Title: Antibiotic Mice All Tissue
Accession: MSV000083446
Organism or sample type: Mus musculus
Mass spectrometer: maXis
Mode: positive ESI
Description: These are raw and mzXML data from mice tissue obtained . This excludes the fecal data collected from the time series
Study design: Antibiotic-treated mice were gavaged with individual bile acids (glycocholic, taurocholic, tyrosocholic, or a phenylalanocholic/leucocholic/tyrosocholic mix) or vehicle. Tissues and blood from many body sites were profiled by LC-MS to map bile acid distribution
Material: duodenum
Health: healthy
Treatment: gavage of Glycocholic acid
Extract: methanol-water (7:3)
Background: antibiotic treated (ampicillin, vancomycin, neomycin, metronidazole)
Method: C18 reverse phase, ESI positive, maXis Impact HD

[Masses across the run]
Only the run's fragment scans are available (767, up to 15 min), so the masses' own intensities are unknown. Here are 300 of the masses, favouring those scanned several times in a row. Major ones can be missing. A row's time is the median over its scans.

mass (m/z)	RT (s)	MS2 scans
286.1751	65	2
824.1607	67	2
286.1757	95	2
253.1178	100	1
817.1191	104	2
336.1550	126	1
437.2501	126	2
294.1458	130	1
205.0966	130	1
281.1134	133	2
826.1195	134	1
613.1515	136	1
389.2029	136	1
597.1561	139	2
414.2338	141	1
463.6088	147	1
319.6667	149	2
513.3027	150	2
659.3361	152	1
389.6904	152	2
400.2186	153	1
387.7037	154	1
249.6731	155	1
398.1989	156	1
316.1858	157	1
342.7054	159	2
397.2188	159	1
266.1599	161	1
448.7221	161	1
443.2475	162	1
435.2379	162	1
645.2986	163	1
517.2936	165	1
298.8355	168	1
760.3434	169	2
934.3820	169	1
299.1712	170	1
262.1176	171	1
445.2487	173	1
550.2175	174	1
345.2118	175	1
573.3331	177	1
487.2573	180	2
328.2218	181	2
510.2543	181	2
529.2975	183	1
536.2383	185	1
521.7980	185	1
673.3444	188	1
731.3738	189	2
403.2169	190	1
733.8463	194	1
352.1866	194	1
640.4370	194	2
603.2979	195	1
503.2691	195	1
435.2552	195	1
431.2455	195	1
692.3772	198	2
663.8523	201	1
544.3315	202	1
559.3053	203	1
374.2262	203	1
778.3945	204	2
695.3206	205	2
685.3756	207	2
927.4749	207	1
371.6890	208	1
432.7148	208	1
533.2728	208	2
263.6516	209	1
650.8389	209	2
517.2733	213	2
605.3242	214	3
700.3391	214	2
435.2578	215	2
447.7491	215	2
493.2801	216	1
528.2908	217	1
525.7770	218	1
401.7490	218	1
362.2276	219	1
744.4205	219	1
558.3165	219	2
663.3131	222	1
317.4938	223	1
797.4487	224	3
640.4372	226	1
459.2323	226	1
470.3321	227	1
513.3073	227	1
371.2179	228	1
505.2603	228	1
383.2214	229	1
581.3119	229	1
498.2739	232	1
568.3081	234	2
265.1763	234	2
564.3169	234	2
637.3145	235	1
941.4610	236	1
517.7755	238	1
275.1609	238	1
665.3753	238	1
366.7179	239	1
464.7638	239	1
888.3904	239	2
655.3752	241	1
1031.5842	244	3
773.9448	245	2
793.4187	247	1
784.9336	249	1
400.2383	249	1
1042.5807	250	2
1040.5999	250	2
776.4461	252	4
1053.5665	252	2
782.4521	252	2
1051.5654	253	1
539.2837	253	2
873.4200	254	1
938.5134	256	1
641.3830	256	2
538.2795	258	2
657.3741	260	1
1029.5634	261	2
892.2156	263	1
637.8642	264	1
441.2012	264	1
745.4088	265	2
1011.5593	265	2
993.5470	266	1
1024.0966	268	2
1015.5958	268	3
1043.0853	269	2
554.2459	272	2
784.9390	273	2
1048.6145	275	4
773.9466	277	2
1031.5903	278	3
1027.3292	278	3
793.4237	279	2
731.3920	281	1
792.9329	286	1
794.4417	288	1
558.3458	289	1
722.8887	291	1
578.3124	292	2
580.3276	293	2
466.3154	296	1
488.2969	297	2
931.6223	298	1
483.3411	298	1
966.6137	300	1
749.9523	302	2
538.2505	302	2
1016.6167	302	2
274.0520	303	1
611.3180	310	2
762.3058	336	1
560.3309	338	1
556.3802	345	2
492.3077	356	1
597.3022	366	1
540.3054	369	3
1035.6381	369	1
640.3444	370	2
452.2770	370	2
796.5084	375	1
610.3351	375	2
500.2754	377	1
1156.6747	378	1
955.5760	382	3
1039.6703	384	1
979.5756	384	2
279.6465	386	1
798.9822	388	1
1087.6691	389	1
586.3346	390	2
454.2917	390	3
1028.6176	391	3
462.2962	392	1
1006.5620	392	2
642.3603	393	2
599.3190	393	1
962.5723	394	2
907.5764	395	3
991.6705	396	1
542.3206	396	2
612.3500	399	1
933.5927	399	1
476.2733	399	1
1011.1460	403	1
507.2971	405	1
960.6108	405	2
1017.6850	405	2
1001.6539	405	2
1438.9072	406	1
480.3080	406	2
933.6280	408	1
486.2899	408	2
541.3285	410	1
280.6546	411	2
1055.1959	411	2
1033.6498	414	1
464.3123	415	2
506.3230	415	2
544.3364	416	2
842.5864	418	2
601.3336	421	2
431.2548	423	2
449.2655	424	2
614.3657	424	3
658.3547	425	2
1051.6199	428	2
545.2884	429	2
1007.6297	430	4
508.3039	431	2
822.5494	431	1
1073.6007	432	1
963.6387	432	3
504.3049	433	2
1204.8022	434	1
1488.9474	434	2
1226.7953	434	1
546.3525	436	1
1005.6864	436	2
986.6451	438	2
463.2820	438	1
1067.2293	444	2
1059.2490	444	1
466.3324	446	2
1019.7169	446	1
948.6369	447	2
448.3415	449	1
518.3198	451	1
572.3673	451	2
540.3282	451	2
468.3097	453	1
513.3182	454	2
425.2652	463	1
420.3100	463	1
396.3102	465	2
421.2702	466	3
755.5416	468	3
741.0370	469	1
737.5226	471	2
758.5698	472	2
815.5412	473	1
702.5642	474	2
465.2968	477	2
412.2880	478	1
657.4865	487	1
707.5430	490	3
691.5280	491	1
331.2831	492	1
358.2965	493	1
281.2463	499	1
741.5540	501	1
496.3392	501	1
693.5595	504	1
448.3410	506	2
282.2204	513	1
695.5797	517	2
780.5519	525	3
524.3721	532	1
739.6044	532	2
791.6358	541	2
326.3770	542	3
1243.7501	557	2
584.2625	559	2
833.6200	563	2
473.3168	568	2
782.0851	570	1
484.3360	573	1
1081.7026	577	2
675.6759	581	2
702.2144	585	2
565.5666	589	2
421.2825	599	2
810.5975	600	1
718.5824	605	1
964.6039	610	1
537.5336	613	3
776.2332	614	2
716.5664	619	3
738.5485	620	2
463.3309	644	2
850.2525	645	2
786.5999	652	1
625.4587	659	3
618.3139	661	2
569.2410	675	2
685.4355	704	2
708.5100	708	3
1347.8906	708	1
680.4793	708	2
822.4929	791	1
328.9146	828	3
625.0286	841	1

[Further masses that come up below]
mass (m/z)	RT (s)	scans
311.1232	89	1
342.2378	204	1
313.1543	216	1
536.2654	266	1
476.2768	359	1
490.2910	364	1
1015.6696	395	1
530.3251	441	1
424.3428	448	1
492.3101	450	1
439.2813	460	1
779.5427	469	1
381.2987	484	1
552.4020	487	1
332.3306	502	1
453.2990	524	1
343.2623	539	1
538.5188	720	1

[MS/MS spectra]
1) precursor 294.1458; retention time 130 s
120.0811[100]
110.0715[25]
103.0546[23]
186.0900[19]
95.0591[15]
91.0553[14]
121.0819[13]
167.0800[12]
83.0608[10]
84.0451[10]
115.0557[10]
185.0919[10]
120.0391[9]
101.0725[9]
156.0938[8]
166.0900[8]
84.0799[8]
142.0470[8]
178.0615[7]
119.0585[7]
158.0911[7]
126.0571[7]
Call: Tentatively Gln-Phe, NC(=O)CCC(N)C(=O)NC(Cc1ccccc1)C(=O)O or a related isomer (C14H19N3O4, [M+H]+). Confidence 0.58. Class: Carboxylic acids and derivatives. A better scan would help confirm this.
Peak assignments:
  186.0900: C12H12NO+
  185.0919: C8H13N2O3+
  178.0615: C8H8N3O2+
  167.0800: C8H11N2O2+
  158.0911: C6H12N3O2+
  120.0811: C8H10N+
  110.0715: C5H8N3+
  103.0546: C8H7+
  95.0591: C5H7N2+
  84.0799: C5H10N+
  84.0451: C4H6NO+
  83.0608: C4H7N2+

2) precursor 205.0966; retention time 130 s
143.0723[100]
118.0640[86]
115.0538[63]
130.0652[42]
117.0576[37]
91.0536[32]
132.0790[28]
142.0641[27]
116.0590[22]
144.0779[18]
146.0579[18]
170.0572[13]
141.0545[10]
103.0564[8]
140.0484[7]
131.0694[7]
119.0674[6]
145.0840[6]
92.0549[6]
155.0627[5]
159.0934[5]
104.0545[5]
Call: Putatively Tryptophan (C11H12N2O2, [M+H]+): NC(Cc1c[nH]c2ccccc12)C(=O)O. Class: Organoheterocyclic compounds / Indoles and derivatives.
Peak assignments:
  143.0723: C10H9N+•
  142.0641: C10H8N+ (CH5NO2 lost)
  140.0484: C10H6N+
  130.0652: C9H8N+ indolylmethyl (quinolinium)
  118.0640: C8H8N+ (C3H5NO2 lost)
  117.0576: C8H7N+•
  115.0538: C9H7+ (C2H6N2O2 lost)
  91.0536: C7H7+

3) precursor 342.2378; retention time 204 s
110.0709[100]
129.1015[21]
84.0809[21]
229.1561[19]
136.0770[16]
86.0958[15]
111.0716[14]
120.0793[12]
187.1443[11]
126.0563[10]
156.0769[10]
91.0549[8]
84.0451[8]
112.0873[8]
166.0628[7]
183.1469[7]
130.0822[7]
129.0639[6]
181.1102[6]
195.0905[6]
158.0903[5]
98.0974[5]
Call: Tentatively diprotin A, CCC(C)C(N)C(=O)N1CCCC1C(=O)NC(C(=O)O)C(C)CC or a related isomer (C17H31N3O4, [M+H]+). A better scan would help confirm this. Confidence 0.63.
Peak assignments:
  229.1561: C14H19N3+•
  187.1443: C9H19N2O2+
  156.0769: C6H10N3O2+
  129.1015: C6H13N2O+
  112.0873: C5H10N3+
  110.0709: C5H8N3+
  91.0549: C7H7+
  86.0958: C5H12N+
  84.0809: C5H10N+
  84.0451: C4H6NO+
Ranked candidates for C17H31N3O4 [M+H]+:
  diprotin A, CCC(C)C(N)C(=O)N1CCCC1C(=O)NC(C(=O)O)C(C)CC: 0.37
  Leu-Pro-Ile, CCC(C)C(NC(=O)C1CCCN1C(=O)C(N)CC(C)C)C(=O)O: 0.05
  CCC(C)C(N)C(=O)N1CCC(C(=O)NC(C(=O)O)C(C)C)CC1: 0.04
  Ile-Pro-Leu, CCC(C)C(N)C(=O)N1CCCC1C(=O)NC(CC(C)C)C(=O)O: 0.04
  CCC(C)C(N)C(=O)N1CCCC1C(=O)NC(C(=O)OC)C(C)C (in silico): 0.03
  other: 0.47

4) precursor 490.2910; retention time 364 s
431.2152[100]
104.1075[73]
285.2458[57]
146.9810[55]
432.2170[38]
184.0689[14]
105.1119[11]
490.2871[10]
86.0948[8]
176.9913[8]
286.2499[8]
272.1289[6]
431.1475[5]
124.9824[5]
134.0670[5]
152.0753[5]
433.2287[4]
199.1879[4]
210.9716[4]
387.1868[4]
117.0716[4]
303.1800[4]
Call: Tentative: LPC 14:0 (C22H46NO7P, [M+Na]+). Belongs to lysophosphatidylcholine.
Peak assignments:
  490.2871: precursor
  431.2152: C19H37NaO7P+ (C3H9N lost)
  285.2458: C20H31N+•
  176.9913: C3H7NaO5P+
  146.9810: C2H5NaO4P+
  104.1075: C5H14NO+

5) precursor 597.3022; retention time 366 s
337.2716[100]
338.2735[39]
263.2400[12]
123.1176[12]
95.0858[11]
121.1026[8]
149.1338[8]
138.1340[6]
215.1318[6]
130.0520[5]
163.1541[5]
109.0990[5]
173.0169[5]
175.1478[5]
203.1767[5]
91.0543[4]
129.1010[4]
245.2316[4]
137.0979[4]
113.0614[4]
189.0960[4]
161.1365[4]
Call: A weak lead: LPI 18:2, C27H49O12P, [M+H]+. Confidence 0.66.
Peak assignments:
  337.2716: C21H37O3+
  175.1478: C13H19+
  95.0858: C7H11+
  91.0543: C7H7+

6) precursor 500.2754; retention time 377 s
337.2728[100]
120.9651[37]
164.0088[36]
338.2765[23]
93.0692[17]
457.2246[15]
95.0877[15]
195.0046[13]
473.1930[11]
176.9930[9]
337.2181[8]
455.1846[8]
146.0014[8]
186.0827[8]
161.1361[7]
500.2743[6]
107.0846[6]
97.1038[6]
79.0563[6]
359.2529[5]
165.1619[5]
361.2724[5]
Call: Likely the lipid LPE 18:2 (C23H44NO7P, [M+Na]+). Confidence 0.84.
Peak assignments:
  500.2743: precursor
  359.2529: C21H36NaO3+
  337.2728: C21H37O3+
  176.9930: C3H7NaO5P+
  164.0088: C2H8NNaO4P+
  107.0846: C8H11+
  93.0692: C7H9+

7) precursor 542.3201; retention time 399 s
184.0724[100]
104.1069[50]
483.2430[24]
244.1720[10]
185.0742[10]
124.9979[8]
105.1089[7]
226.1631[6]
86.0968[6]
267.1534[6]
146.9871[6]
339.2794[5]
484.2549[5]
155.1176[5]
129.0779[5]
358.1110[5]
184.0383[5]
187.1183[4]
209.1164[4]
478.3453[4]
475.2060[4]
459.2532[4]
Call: [M+H]+ of LPC 20:5, C28H48NO7P (rule-based lipid annotation).
Peak assignments:
  209.1164: C12H17O3+
  184.0724: C5H15NO4P+
  184.0383: C11H6NO2+
  104.1069: C5H14NO+
  86.0968: C5H12N+

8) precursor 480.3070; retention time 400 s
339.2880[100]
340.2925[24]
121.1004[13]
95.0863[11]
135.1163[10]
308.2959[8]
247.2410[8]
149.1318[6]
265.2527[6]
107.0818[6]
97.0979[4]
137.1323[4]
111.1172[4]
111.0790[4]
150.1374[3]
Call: [M+H]+ of LPE 18:1, C23H46NO7P (rule-based lipid annotation).
Peak assignments:
  339.2880: C21H39O3+
  308.2959: C20H38NO+
  265.2527: C18H33O+
  247.2410: C18H31+
  149.1318: C11H17+
  135.1163: C10H15+
  121.1004: C9H13+
  95.0863: C7H11+

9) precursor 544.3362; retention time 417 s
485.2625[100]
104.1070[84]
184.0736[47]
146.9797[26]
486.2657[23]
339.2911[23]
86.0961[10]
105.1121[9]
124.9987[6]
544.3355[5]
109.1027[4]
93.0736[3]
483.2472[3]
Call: C26H52NO7P, [M+Na]+: LPC 18:1 or an isomer (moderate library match). Compound class: lysophosphatidylcholine.
Peak assignments:
  544.3355: precursor
  485.2625: C23H43NaO7P+ (C3H9N lost)
  339.2911: C24H37N+•
  104.1070: C5H14NO+
  86.0961: C5H12N+

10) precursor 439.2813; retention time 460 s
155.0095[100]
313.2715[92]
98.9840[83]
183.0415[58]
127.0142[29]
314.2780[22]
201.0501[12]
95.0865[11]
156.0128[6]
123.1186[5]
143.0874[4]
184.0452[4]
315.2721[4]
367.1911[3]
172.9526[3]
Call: Tentatively CCCCCCCCCCCCCCCC(=O)OCC(O)COP(=O)(O)OCC or a related isomer (C21H43O7P, [M+H]+). Confidence 0.68. Class: Glycerophospholipids.
Peak assignments:
  313.2715: C19H37O3+
  183.0415: C5H12O5P+
  155.0095: C3H8O5P+
  127.0142: C2H8O4P+
  98.9840: H4O4P+

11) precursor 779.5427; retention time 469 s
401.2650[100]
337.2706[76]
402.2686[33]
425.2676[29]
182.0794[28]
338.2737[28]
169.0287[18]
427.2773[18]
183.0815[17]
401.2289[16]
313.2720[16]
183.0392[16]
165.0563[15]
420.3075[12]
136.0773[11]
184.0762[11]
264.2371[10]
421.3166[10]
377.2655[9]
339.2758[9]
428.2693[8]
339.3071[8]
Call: A weak lead: MG 20:4, C23H38O4, [2M+Na]+. This ion alone may not settle the call. Confidence 0.52.
Peak assignments:
  421.3166: C22H45O7+
  313.2720: C19H37O3+

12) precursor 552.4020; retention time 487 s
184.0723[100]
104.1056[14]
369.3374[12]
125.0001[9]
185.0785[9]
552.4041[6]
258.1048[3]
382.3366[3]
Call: [M+H]+ of LPC 20:0, C28H58NO7P (rule-based lipid annotation). The spectrum gives chain length, not branching or attachment site.
Peak assignments:
  552.4041: precursor
  184.0723: C5H15NO4P+
  125.0001: C2H6O4P+
  104.1056: C5H14NO+

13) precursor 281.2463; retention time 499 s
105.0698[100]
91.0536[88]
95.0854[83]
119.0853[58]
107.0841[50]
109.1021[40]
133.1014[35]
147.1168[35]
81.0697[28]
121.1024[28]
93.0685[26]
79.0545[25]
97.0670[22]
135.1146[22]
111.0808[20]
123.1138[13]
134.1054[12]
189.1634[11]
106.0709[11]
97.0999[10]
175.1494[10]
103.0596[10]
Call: A weak lead: FA 18:2, C18H32O2, [M+H]+. Confidence 0.57.
Peak assignments:
  147.1168: C11H15+
  133.1014: C10H13+
  119.0853: C9H11+
  111.0808: C7H11O+
  105.0698: C8H9+
  97.0999: C7H13+
  95.0854: C7H11+
  91.0536: C7H7+
  81.0697: C6H9+
  79.0545: C6H7+

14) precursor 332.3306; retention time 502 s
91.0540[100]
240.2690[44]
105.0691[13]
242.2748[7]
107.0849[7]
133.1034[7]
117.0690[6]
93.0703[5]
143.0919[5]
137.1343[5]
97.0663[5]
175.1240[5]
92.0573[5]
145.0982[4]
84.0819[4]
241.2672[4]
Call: [M]+ of C23H42N: Benzyl-dimethyl-tetradecylammonium, CCCCCCCCCCCCCC[N+](C)(C)Cc1ccccc1, or an isomer much like it. Confidence 0.91. Class: Benzene and substituted derivatives.
Peak assignments:
  240.2690: C16H34N+ (C7H8 lost)
  117.0690: C9H9+
  107.0849: C8H11+
  105.0691: C8H9+
  93.0703: C7H9+
  91.0540: C7H7+
Ranked candidates for C23H42N [M]+:
  Benzyl-dimethyl-tetradecylammonium, CCCCCCCCCCCCCC[N+](C)(C)Cc1ccccc1: 0.46
  other: 0.54

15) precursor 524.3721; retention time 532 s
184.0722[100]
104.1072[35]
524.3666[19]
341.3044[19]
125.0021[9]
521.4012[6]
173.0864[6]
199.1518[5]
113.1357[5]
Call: Level 3: LPC 18:0 | C26H54NO7P | [M+H]+.
Peak assignments:
  524.3666: precursor
  341.3044: C21H41O3+
  184.0722: C5H15NO4P+
  104.1072: C5H14NO+

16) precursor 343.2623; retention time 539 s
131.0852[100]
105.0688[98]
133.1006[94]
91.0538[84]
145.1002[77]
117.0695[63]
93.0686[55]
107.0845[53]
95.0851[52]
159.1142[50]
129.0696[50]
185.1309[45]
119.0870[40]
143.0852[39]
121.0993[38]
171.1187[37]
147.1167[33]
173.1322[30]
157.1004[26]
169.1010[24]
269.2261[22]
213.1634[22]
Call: A weak lead: FA 22:6 methyl ester, C23H34O2, [M+H]+. Confidence 0.58.
Peak assignments:
  269.2261: C20H29+ (C3H6O2 lost)
  213.1634: C16H21+
  185.1309: C14H17+
  173.1322: C13H17+
  169.1010: C13H13+
  157.1004: C12H13+
  147.1167: C11H15+
  145.1002: C11H13+
  143.0852: C11H11+
  133.1006: C10H13+
  131.0852: C10H11+
  129.0696: C10H9+
  117.0695: C9H9+
  107.0845: C8H11+
  105.0688: C8H9+
  95.0851: C7H11+
  93.0686: C7H9+
  91.0538: C7H7+

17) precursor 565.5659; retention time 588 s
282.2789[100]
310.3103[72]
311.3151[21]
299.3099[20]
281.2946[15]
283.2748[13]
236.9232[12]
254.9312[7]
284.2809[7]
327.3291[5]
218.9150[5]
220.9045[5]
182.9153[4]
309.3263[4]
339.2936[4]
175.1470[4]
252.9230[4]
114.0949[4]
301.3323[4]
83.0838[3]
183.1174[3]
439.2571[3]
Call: Likely N-[2-(hexadecanoylamino)ethyl]octadecanamide, CCCCCCCCCCCCCCCCCC(=O)NCCNC(=O)CCCCCCCCCCCCCCC or a close isomer (C36H72N2O2, [M+H]+). Confidence 0.74. Class: Fatty Acyls. A better scan would help confirm this.
Peak assignments:
  310.3103: C20H40NO+
  283.2748: C17H35N2O+
  282.2789: C18H36NO+
  281.2946: C18H37N2+

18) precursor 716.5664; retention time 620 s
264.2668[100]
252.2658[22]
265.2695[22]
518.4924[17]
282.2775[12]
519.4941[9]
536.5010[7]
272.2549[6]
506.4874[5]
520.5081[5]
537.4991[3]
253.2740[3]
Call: Likely the lipid HexCer 34:1;O3 (C40H77NO9, [M+H]+). Confidence 0.72.
Peak assignments:
  536.5010: C34H66NO3+
  520.5081: C34H66NO2+
  519.4941: C38H63+
  518.4924: C34H64NO2+
  282.2775: C18H36NO+
  264.2668: C18H34N+

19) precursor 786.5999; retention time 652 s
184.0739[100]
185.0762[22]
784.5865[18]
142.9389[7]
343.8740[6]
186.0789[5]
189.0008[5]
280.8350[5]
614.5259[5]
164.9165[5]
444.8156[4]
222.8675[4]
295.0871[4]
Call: [M+H]+ of PC 36:2, C44H84NO8P (rule-based lipid annotation).
Peak assignments:
  614.5259: C36H73NO4P+
  184.0739: C5H15NO4P+

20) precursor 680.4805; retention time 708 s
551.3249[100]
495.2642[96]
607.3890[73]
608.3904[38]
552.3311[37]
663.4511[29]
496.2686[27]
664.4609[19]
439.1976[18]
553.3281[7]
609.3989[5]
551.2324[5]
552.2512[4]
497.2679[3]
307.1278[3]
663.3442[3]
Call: [M+NH4]+ of C42H63O4P, probably Tris(2,4-di-tert-butylphenyl)phosphate, CC(C)(C)c1ccc(OP(=O)(Oc2ccc(C(C)(C)C)cc2C(C)(C)C)Oc2ccc(C(C)(C)C)cc2C(C)(C)C)c(C(C)(C)C)c1. Confidence 0.80. Class: Organic phosphoric acids and derivatives.
Peak assignments:
  664.4609: C42H65O4P+•
  663.4511: C42H64O4P+ (NH3 lost)
  607.3890: C38H56O4P+ (C4H11N lost)
  551.3249: C34H48O4P+
  495.2642: C30H40O4P+
Ranked candidates for C42H63O4P [M+NH4]+:
  Tris(2,4-di-tert-butylphenyl)phosphate, CC(C)(C)c1ccc(OP(=O)(Oc2ccc(C(C)(C)C)cc2C(C)(C)C)Oc2ccc(C(C)(C)C)cc2C(C)(C)C)c(C(C)(C)C)c1: 0.80
  other: 0.20

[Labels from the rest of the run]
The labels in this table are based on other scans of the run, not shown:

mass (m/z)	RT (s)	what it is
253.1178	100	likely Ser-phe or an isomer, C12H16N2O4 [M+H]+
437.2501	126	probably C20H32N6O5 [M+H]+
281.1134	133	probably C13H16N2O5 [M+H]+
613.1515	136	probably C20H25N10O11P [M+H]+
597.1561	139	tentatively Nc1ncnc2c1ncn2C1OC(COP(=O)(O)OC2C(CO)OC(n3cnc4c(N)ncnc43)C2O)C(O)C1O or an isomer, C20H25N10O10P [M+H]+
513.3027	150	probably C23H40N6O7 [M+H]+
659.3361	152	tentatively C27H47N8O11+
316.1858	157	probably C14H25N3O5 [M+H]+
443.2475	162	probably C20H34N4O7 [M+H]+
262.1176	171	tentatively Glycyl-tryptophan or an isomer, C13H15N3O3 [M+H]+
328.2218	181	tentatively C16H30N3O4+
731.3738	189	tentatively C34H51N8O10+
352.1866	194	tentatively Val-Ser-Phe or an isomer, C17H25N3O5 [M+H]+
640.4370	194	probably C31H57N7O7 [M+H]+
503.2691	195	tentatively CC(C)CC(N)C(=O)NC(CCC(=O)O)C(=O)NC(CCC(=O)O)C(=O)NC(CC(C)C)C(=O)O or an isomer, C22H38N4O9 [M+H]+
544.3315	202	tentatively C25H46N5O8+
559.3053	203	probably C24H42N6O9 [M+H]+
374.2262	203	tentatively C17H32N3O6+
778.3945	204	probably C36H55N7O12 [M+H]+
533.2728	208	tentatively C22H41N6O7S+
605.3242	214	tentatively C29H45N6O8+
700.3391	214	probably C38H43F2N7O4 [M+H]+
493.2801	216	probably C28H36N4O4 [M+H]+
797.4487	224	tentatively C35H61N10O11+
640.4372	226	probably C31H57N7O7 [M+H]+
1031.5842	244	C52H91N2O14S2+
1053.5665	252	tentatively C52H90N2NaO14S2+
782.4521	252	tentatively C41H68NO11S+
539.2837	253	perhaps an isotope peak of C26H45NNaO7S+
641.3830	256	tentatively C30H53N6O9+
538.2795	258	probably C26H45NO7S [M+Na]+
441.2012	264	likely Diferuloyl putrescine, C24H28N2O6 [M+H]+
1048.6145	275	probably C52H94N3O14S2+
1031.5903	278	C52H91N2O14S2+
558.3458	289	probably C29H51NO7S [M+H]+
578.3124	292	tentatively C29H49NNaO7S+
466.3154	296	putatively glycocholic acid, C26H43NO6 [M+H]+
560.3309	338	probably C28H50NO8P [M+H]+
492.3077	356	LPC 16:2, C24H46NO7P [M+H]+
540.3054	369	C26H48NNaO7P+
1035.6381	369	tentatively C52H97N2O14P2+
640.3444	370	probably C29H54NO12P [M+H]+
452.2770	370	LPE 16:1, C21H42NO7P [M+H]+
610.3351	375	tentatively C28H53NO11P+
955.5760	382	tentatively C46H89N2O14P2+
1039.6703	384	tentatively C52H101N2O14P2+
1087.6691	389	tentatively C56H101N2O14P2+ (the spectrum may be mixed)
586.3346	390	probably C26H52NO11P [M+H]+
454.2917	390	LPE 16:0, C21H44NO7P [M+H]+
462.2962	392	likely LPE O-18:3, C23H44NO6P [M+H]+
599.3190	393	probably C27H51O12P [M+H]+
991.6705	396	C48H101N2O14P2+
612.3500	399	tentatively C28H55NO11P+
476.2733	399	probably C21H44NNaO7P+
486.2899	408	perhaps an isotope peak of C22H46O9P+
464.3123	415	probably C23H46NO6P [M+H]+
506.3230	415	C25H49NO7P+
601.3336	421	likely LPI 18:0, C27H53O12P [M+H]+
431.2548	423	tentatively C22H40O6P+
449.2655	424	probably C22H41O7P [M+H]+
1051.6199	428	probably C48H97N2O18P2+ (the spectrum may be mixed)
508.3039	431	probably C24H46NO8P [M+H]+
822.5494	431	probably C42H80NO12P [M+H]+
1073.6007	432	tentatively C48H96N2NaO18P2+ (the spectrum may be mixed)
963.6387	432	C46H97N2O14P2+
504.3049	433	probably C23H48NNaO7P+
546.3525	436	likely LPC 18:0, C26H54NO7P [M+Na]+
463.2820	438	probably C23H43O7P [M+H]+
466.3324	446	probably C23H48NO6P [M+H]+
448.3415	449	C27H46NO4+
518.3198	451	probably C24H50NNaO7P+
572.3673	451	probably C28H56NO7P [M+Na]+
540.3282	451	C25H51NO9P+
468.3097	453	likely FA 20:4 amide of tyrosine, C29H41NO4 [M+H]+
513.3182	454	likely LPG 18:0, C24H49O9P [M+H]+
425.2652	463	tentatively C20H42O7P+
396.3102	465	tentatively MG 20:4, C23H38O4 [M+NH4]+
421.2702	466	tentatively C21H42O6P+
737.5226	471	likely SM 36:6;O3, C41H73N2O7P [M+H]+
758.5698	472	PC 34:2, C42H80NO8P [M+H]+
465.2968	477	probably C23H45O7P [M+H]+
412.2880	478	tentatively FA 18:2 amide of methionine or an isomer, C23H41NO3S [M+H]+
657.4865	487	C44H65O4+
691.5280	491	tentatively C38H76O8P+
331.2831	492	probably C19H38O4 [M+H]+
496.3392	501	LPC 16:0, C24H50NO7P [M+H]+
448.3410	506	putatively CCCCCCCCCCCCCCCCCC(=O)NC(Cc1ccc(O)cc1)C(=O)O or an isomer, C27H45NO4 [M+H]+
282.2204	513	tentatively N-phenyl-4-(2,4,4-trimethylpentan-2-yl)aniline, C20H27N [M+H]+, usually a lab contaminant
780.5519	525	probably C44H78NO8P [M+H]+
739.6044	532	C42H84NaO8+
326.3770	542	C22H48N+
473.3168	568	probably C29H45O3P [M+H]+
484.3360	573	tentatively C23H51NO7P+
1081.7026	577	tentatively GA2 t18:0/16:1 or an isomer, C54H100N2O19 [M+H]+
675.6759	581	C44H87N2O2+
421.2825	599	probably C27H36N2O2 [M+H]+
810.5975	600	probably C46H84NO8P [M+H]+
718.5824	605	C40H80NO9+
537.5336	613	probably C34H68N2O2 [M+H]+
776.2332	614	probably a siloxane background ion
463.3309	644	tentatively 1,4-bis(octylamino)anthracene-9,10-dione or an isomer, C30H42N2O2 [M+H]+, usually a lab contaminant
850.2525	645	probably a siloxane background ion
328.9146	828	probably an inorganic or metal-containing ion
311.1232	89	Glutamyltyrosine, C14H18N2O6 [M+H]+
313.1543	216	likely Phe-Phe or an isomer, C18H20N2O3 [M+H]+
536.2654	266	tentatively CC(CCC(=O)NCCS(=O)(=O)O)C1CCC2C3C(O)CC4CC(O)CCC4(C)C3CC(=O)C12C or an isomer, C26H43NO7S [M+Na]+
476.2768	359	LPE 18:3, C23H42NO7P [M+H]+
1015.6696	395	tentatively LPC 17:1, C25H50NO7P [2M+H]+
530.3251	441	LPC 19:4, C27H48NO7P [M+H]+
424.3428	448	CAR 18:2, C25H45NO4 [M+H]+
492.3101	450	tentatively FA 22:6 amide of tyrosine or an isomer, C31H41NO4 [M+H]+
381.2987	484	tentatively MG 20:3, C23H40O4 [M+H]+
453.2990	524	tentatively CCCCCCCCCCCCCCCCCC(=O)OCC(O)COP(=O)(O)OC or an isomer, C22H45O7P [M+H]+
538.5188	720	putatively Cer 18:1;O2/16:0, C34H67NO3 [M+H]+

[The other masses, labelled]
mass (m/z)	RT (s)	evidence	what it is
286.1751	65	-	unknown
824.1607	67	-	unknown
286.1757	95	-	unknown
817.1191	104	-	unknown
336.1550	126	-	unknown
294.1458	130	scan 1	tentatively Gln-Phe or an isomer, C14H19N3O4 [M+H]+
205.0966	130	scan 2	putatively Tryptophan, C11H12N2O2 [M+H]+
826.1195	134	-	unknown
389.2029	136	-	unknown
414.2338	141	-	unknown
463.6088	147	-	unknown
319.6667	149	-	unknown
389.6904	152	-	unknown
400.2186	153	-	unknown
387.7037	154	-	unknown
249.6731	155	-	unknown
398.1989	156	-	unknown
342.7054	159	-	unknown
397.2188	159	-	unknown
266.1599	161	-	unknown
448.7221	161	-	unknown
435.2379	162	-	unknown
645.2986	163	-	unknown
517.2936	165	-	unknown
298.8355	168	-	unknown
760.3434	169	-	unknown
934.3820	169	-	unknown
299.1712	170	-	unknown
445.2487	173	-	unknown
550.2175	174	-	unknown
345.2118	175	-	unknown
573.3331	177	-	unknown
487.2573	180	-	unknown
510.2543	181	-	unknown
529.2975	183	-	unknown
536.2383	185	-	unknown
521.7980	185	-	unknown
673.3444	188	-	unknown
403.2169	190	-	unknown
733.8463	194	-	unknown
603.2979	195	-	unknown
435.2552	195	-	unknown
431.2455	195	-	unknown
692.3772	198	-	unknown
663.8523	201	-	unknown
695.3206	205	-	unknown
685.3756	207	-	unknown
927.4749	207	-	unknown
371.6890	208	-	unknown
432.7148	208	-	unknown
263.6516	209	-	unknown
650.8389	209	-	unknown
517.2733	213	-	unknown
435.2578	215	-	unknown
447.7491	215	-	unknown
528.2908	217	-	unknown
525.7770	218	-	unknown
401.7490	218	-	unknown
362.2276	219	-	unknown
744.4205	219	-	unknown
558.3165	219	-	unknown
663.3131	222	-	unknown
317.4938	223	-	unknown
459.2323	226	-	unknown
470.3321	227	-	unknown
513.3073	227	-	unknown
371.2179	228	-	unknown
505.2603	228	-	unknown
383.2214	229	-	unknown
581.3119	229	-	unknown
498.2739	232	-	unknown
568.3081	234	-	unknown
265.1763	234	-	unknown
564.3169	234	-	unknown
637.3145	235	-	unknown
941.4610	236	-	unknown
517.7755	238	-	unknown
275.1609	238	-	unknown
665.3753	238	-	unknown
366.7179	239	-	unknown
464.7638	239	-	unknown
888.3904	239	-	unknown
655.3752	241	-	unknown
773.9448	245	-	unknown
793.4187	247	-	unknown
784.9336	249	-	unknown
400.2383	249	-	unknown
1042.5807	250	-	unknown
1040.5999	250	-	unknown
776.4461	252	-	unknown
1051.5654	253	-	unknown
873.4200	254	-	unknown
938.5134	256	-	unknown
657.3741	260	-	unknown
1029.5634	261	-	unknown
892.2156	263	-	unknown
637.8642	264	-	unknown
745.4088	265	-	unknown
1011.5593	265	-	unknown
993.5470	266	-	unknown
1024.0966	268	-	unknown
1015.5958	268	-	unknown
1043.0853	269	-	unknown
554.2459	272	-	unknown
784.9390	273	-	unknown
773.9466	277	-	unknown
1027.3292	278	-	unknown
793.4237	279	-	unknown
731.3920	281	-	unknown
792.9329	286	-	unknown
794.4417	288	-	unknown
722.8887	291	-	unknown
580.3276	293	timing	probably [M+Na]+ of the molecule that gives 558.3458 (C29H51NO7S)
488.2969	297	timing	probably [M+Na]+ of the molecule that gives 466.3154 (putatively glycocholic acid)
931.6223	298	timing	probably [2M+H]+ of the molecule that gives 466.3154 (putatively glycocholic acid)
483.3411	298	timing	probably [M+NH4]+ of the molecule that gives 466.3154 (putatively glycocholic acid)
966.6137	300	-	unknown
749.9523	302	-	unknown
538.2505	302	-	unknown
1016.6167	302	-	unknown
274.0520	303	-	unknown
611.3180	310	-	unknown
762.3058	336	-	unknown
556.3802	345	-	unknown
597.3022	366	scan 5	tentatively LPI 18:2, C27H49O12P [M+H]+
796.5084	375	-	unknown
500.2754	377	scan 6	likely LPE 18:2, C23H44NO7P [M+Na]+
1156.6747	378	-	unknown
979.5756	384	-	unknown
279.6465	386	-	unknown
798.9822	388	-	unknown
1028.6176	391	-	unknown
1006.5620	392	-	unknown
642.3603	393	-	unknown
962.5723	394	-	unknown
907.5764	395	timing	probably [2M+H]+ of the molecule that gives 454.2917 (LPE 16:0)
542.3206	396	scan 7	LPC 20:5, C28H48NO7P [M+H]+
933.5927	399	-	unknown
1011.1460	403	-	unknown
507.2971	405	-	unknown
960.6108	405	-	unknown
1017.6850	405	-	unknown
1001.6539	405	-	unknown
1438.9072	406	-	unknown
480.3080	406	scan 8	LPE 18:1, C23H46NO7P [M+H]+
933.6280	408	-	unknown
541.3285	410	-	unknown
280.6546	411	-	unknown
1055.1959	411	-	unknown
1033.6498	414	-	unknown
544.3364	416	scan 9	tentatively LPC 18:1 or an isomer, C26H52NO7P [M+Na]+
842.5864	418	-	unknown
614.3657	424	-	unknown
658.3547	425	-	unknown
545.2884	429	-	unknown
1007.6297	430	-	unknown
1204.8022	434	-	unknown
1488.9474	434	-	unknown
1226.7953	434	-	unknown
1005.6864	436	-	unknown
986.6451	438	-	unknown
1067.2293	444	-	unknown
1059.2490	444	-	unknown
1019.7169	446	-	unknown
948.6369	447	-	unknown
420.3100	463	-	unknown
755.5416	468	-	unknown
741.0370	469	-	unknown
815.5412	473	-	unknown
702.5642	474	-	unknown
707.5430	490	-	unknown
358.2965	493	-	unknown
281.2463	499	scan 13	tentatively FA 18:2, C18H32O2 [M+H]+
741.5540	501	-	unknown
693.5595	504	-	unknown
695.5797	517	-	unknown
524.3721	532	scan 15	LPC 18:0, C26H54NO7P [M+H]+
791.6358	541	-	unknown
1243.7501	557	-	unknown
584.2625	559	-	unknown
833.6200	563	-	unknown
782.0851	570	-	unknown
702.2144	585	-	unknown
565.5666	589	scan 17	likely N-[2-(hexadecanoylamino)ethyl]octadecanamide or an isomer, C36H72N2O2 [M+H]+, usually a lab contaminant
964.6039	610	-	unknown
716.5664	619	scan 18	likely HexCer 34:1;O3, C40H77NO9 [M+H]+
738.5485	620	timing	probably [M+Na]+ of the molecule that gives 716.5664 (likely HexCer 34:1;O3)
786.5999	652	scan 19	PC 36:2, C44H84NO8P [M+H]+
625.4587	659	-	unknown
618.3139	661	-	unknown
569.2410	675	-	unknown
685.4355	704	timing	probably [M+Na]+ of the molecule that gives 680.4793 (likely Tris(2,4-di-tert-butylphenyl)phosphate), usually a lab contaminant
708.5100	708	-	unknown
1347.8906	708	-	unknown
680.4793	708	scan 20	likely Tris(2,4-di-tert-butylphenyl)phosphate, C42H63O4P [M+NH4]+, usually a lab contaminant
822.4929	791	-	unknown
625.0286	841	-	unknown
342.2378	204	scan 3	tentatively diprotin A or an isomer, C17H31N3O4 [M+H]+
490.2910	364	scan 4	tentatively LPC 14:0 or an isomer, C22H46NO7P [M+Na]+
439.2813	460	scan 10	tentatively CCCCCCCCCCCCCCCC(=O)OCC(O)COP(=O)(O)OCC or an isomer, C21H43O7P [M+H]+
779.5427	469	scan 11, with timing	probably [2M+Na]+ of the molecule that gives 396.3102 (tentatively MG 20:4)
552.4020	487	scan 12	LPC 20:0, C28H58NO7P [M+H]+
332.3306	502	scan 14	Benzyl-dimethyl-tetradecylammonium or an isomer, C23H42N [M]+, usually a lab contaminant
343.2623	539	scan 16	tentatively FA 22:6 methyl ester, C23H34O2 [M+H]+

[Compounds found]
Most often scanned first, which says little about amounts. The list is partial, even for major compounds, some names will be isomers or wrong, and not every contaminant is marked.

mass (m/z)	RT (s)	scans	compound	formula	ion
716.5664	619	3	likely HexCer 34:1;O3	C40H77NO9	[M+H]+
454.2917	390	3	LPE 16:0	C21H44NO7P	[M+H]+
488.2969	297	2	putatively glycocholic acid	C26H43NO6	probably [M+Na]+
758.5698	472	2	PC 34:2	C42H80NO8P	[M+H]+
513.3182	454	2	likely LPG 18:0	C24H49O9P	[M+H]+
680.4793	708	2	likely Tris(2,4-di-tert-butylphenyl)phosphate, usually a lab contaminant	C42H63O4P	[M+NH4]+
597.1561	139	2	tentatively Nc1ncnc2c1ncn2C1OC(COP(=O)(O)OC2C(CO)OC(n3cnc4c(N)ncnc43)C2O)C(O)C1O or an isomer	C20H25N10O10P	[M+H]+
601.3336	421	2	likely LPI 18:0	C27H53O12P	[M+H]+
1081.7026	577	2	tentatively GA2 t18:0/16:1 or an isomer	C54H100N2O19	[M+H]+
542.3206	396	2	LPC 20:5	C28H48NO7P	[M+H]+
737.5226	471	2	likely SM 36:6;O3	C41H73N2O7P	[M+H]+
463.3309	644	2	tentatively 1,4-bis(octylamino)anthracene-9,10-dione or an isomer, usually a lab contaminant	C30H42N2O2	[M+H]+
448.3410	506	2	putatively CCCCCCCCCCCCCCCCCC(=O)NC(Cc1ccc(O)cc1)C(=O)O or an isomer	C27H45NO4	[M+H]+
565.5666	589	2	likely N-[2-(hexadecanoylamino)ethyl]octadecanamide or an isomer, usually a lab contaminant	C36H72N2O2	[M+H]+
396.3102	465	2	tentatively MG 20:4	C23H38O4	[M+NH4]+
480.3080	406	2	LPE 18:1	C23H46NO7P	[M+H]+
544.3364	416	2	tentatively LPC 18:1 or an isomer	C26H52NO7P	[M+Na]+
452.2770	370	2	LPE 16:1	C21H42NO7P	[M+H]+
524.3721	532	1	LPC 18:0	C26H54NO7P	[M+H]+
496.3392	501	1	LPC 16:0	C24H50NO7P	[M+H]+
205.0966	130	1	putatively Tryptophan	C11H12N2O2	[M+H]+
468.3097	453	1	likely FA 20:4 amide of tyrosine	C29H41NO4	[M+H]+
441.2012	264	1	likely Diferuloyl putrescine	C24H28N2O6	[M+H]+
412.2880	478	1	tentatively FA 18:2 amide of methionine or an isomer	C23H41NO3S	[M+H]+
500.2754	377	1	likely LPE 18:2	C23H44NO7P	[M+Na]+
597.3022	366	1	tentatively LPI 18:2	C27H49O12P	[M+H]+
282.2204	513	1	tentatively N-phenyl-4-(2,4,4-trimethylpentan-2-yl)aniline, usually a lab contaminant	C20H27N	[M+H]+
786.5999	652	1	PC 36:2	C44H84NO8P	[M+H]+
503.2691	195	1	tentatively CC(C)CC(N)C(=O)NC(CCC(=O)O)C(=O)NC(CCC(=O)O)C(=O)NC(CC(C)C)C(=O)O or an isomer	C22H38N4O9	[M+H]+
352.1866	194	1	tentatively Val-Ser-Phe or an isomer	C17H25N3O5	[M+H]+
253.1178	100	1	likely Ser-phe or an isomer	C12H16N2O4	[M+H]+
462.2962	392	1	likely LPE O-18:3	C23H44NO6P	[M+H]+
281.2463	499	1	tentatively FA 18:2	C18H32O2	[M+H]+
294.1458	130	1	tentatively Gln-Phe or an isomer	C14H19N3O4	[M+H]+
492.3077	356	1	LPC 16:2	C24H46NO7P	[M+H]+
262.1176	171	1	tentatively Glycyl-tryptophan or an isomer	C13H15N3O3	[M+H]+
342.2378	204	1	tentatively diprotin A or an isomer	C17H31N3O4	[M+H]+
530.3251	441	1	LPC 19:4	C27H48NO7P	[M+H]+
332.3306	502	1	Benzyl-dimethyl-tetradecylammonium or an isomer, usually a lab contaminant	C23H42N	[M]+
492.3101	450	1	tentatively FA 22:6 amide of tyrosine or an isomer	C31H41NO4	[M+H]+
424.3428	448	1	CAR 18:2	C25H45NO4	[M+H]+
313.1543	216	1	likely Phe-Phe or an isomer	C18H20N2O3	[M+H]+
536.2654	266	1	tentatively CC(CCC(=O)NCCS(=O)(=O)O)C1CCC2C3C(O)CC4CC(O)CCC4(C)C3CC(=O)C12C or an isomer	C26H43NO7S	[M+Na]+
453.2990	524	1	tentatively CCCCCCCCCCCCCCCCCC(=O)OCC(O)COP(=O)(O)OC or an isomer	C22H45O7P	[M+H]+
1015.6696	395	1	tentatively LPC 17:1	C25H50NO7P	[2M+H]+
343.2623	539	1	tentatively FA 22:6 methyl ester	C23H34O2	[M+H]+
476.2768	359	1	LPE 18:3	C23H42NO7P	[M+H]+
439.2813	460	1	tentatively CCCCCCCCCCCCCCCC(=O)OCC(O)COP(=O)(O)OCC or an isomer	C21H43O7P	[M+H]+
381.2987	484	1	tentatively MG 20:3	C23H40O4	[M+H]+
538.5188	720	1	putatively Cer 18:1;O2/16:0	C34H67NO3	[M+H]+
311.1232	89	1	Glutamyltyrosine	C14H18N2O6	[M+H]+
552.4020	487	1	LPC 20:0	C28H58NO7P	[M+H]+
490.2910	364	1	tentatively LPC 14:0 or an isomer	C22H46NO7P	[M+Na]+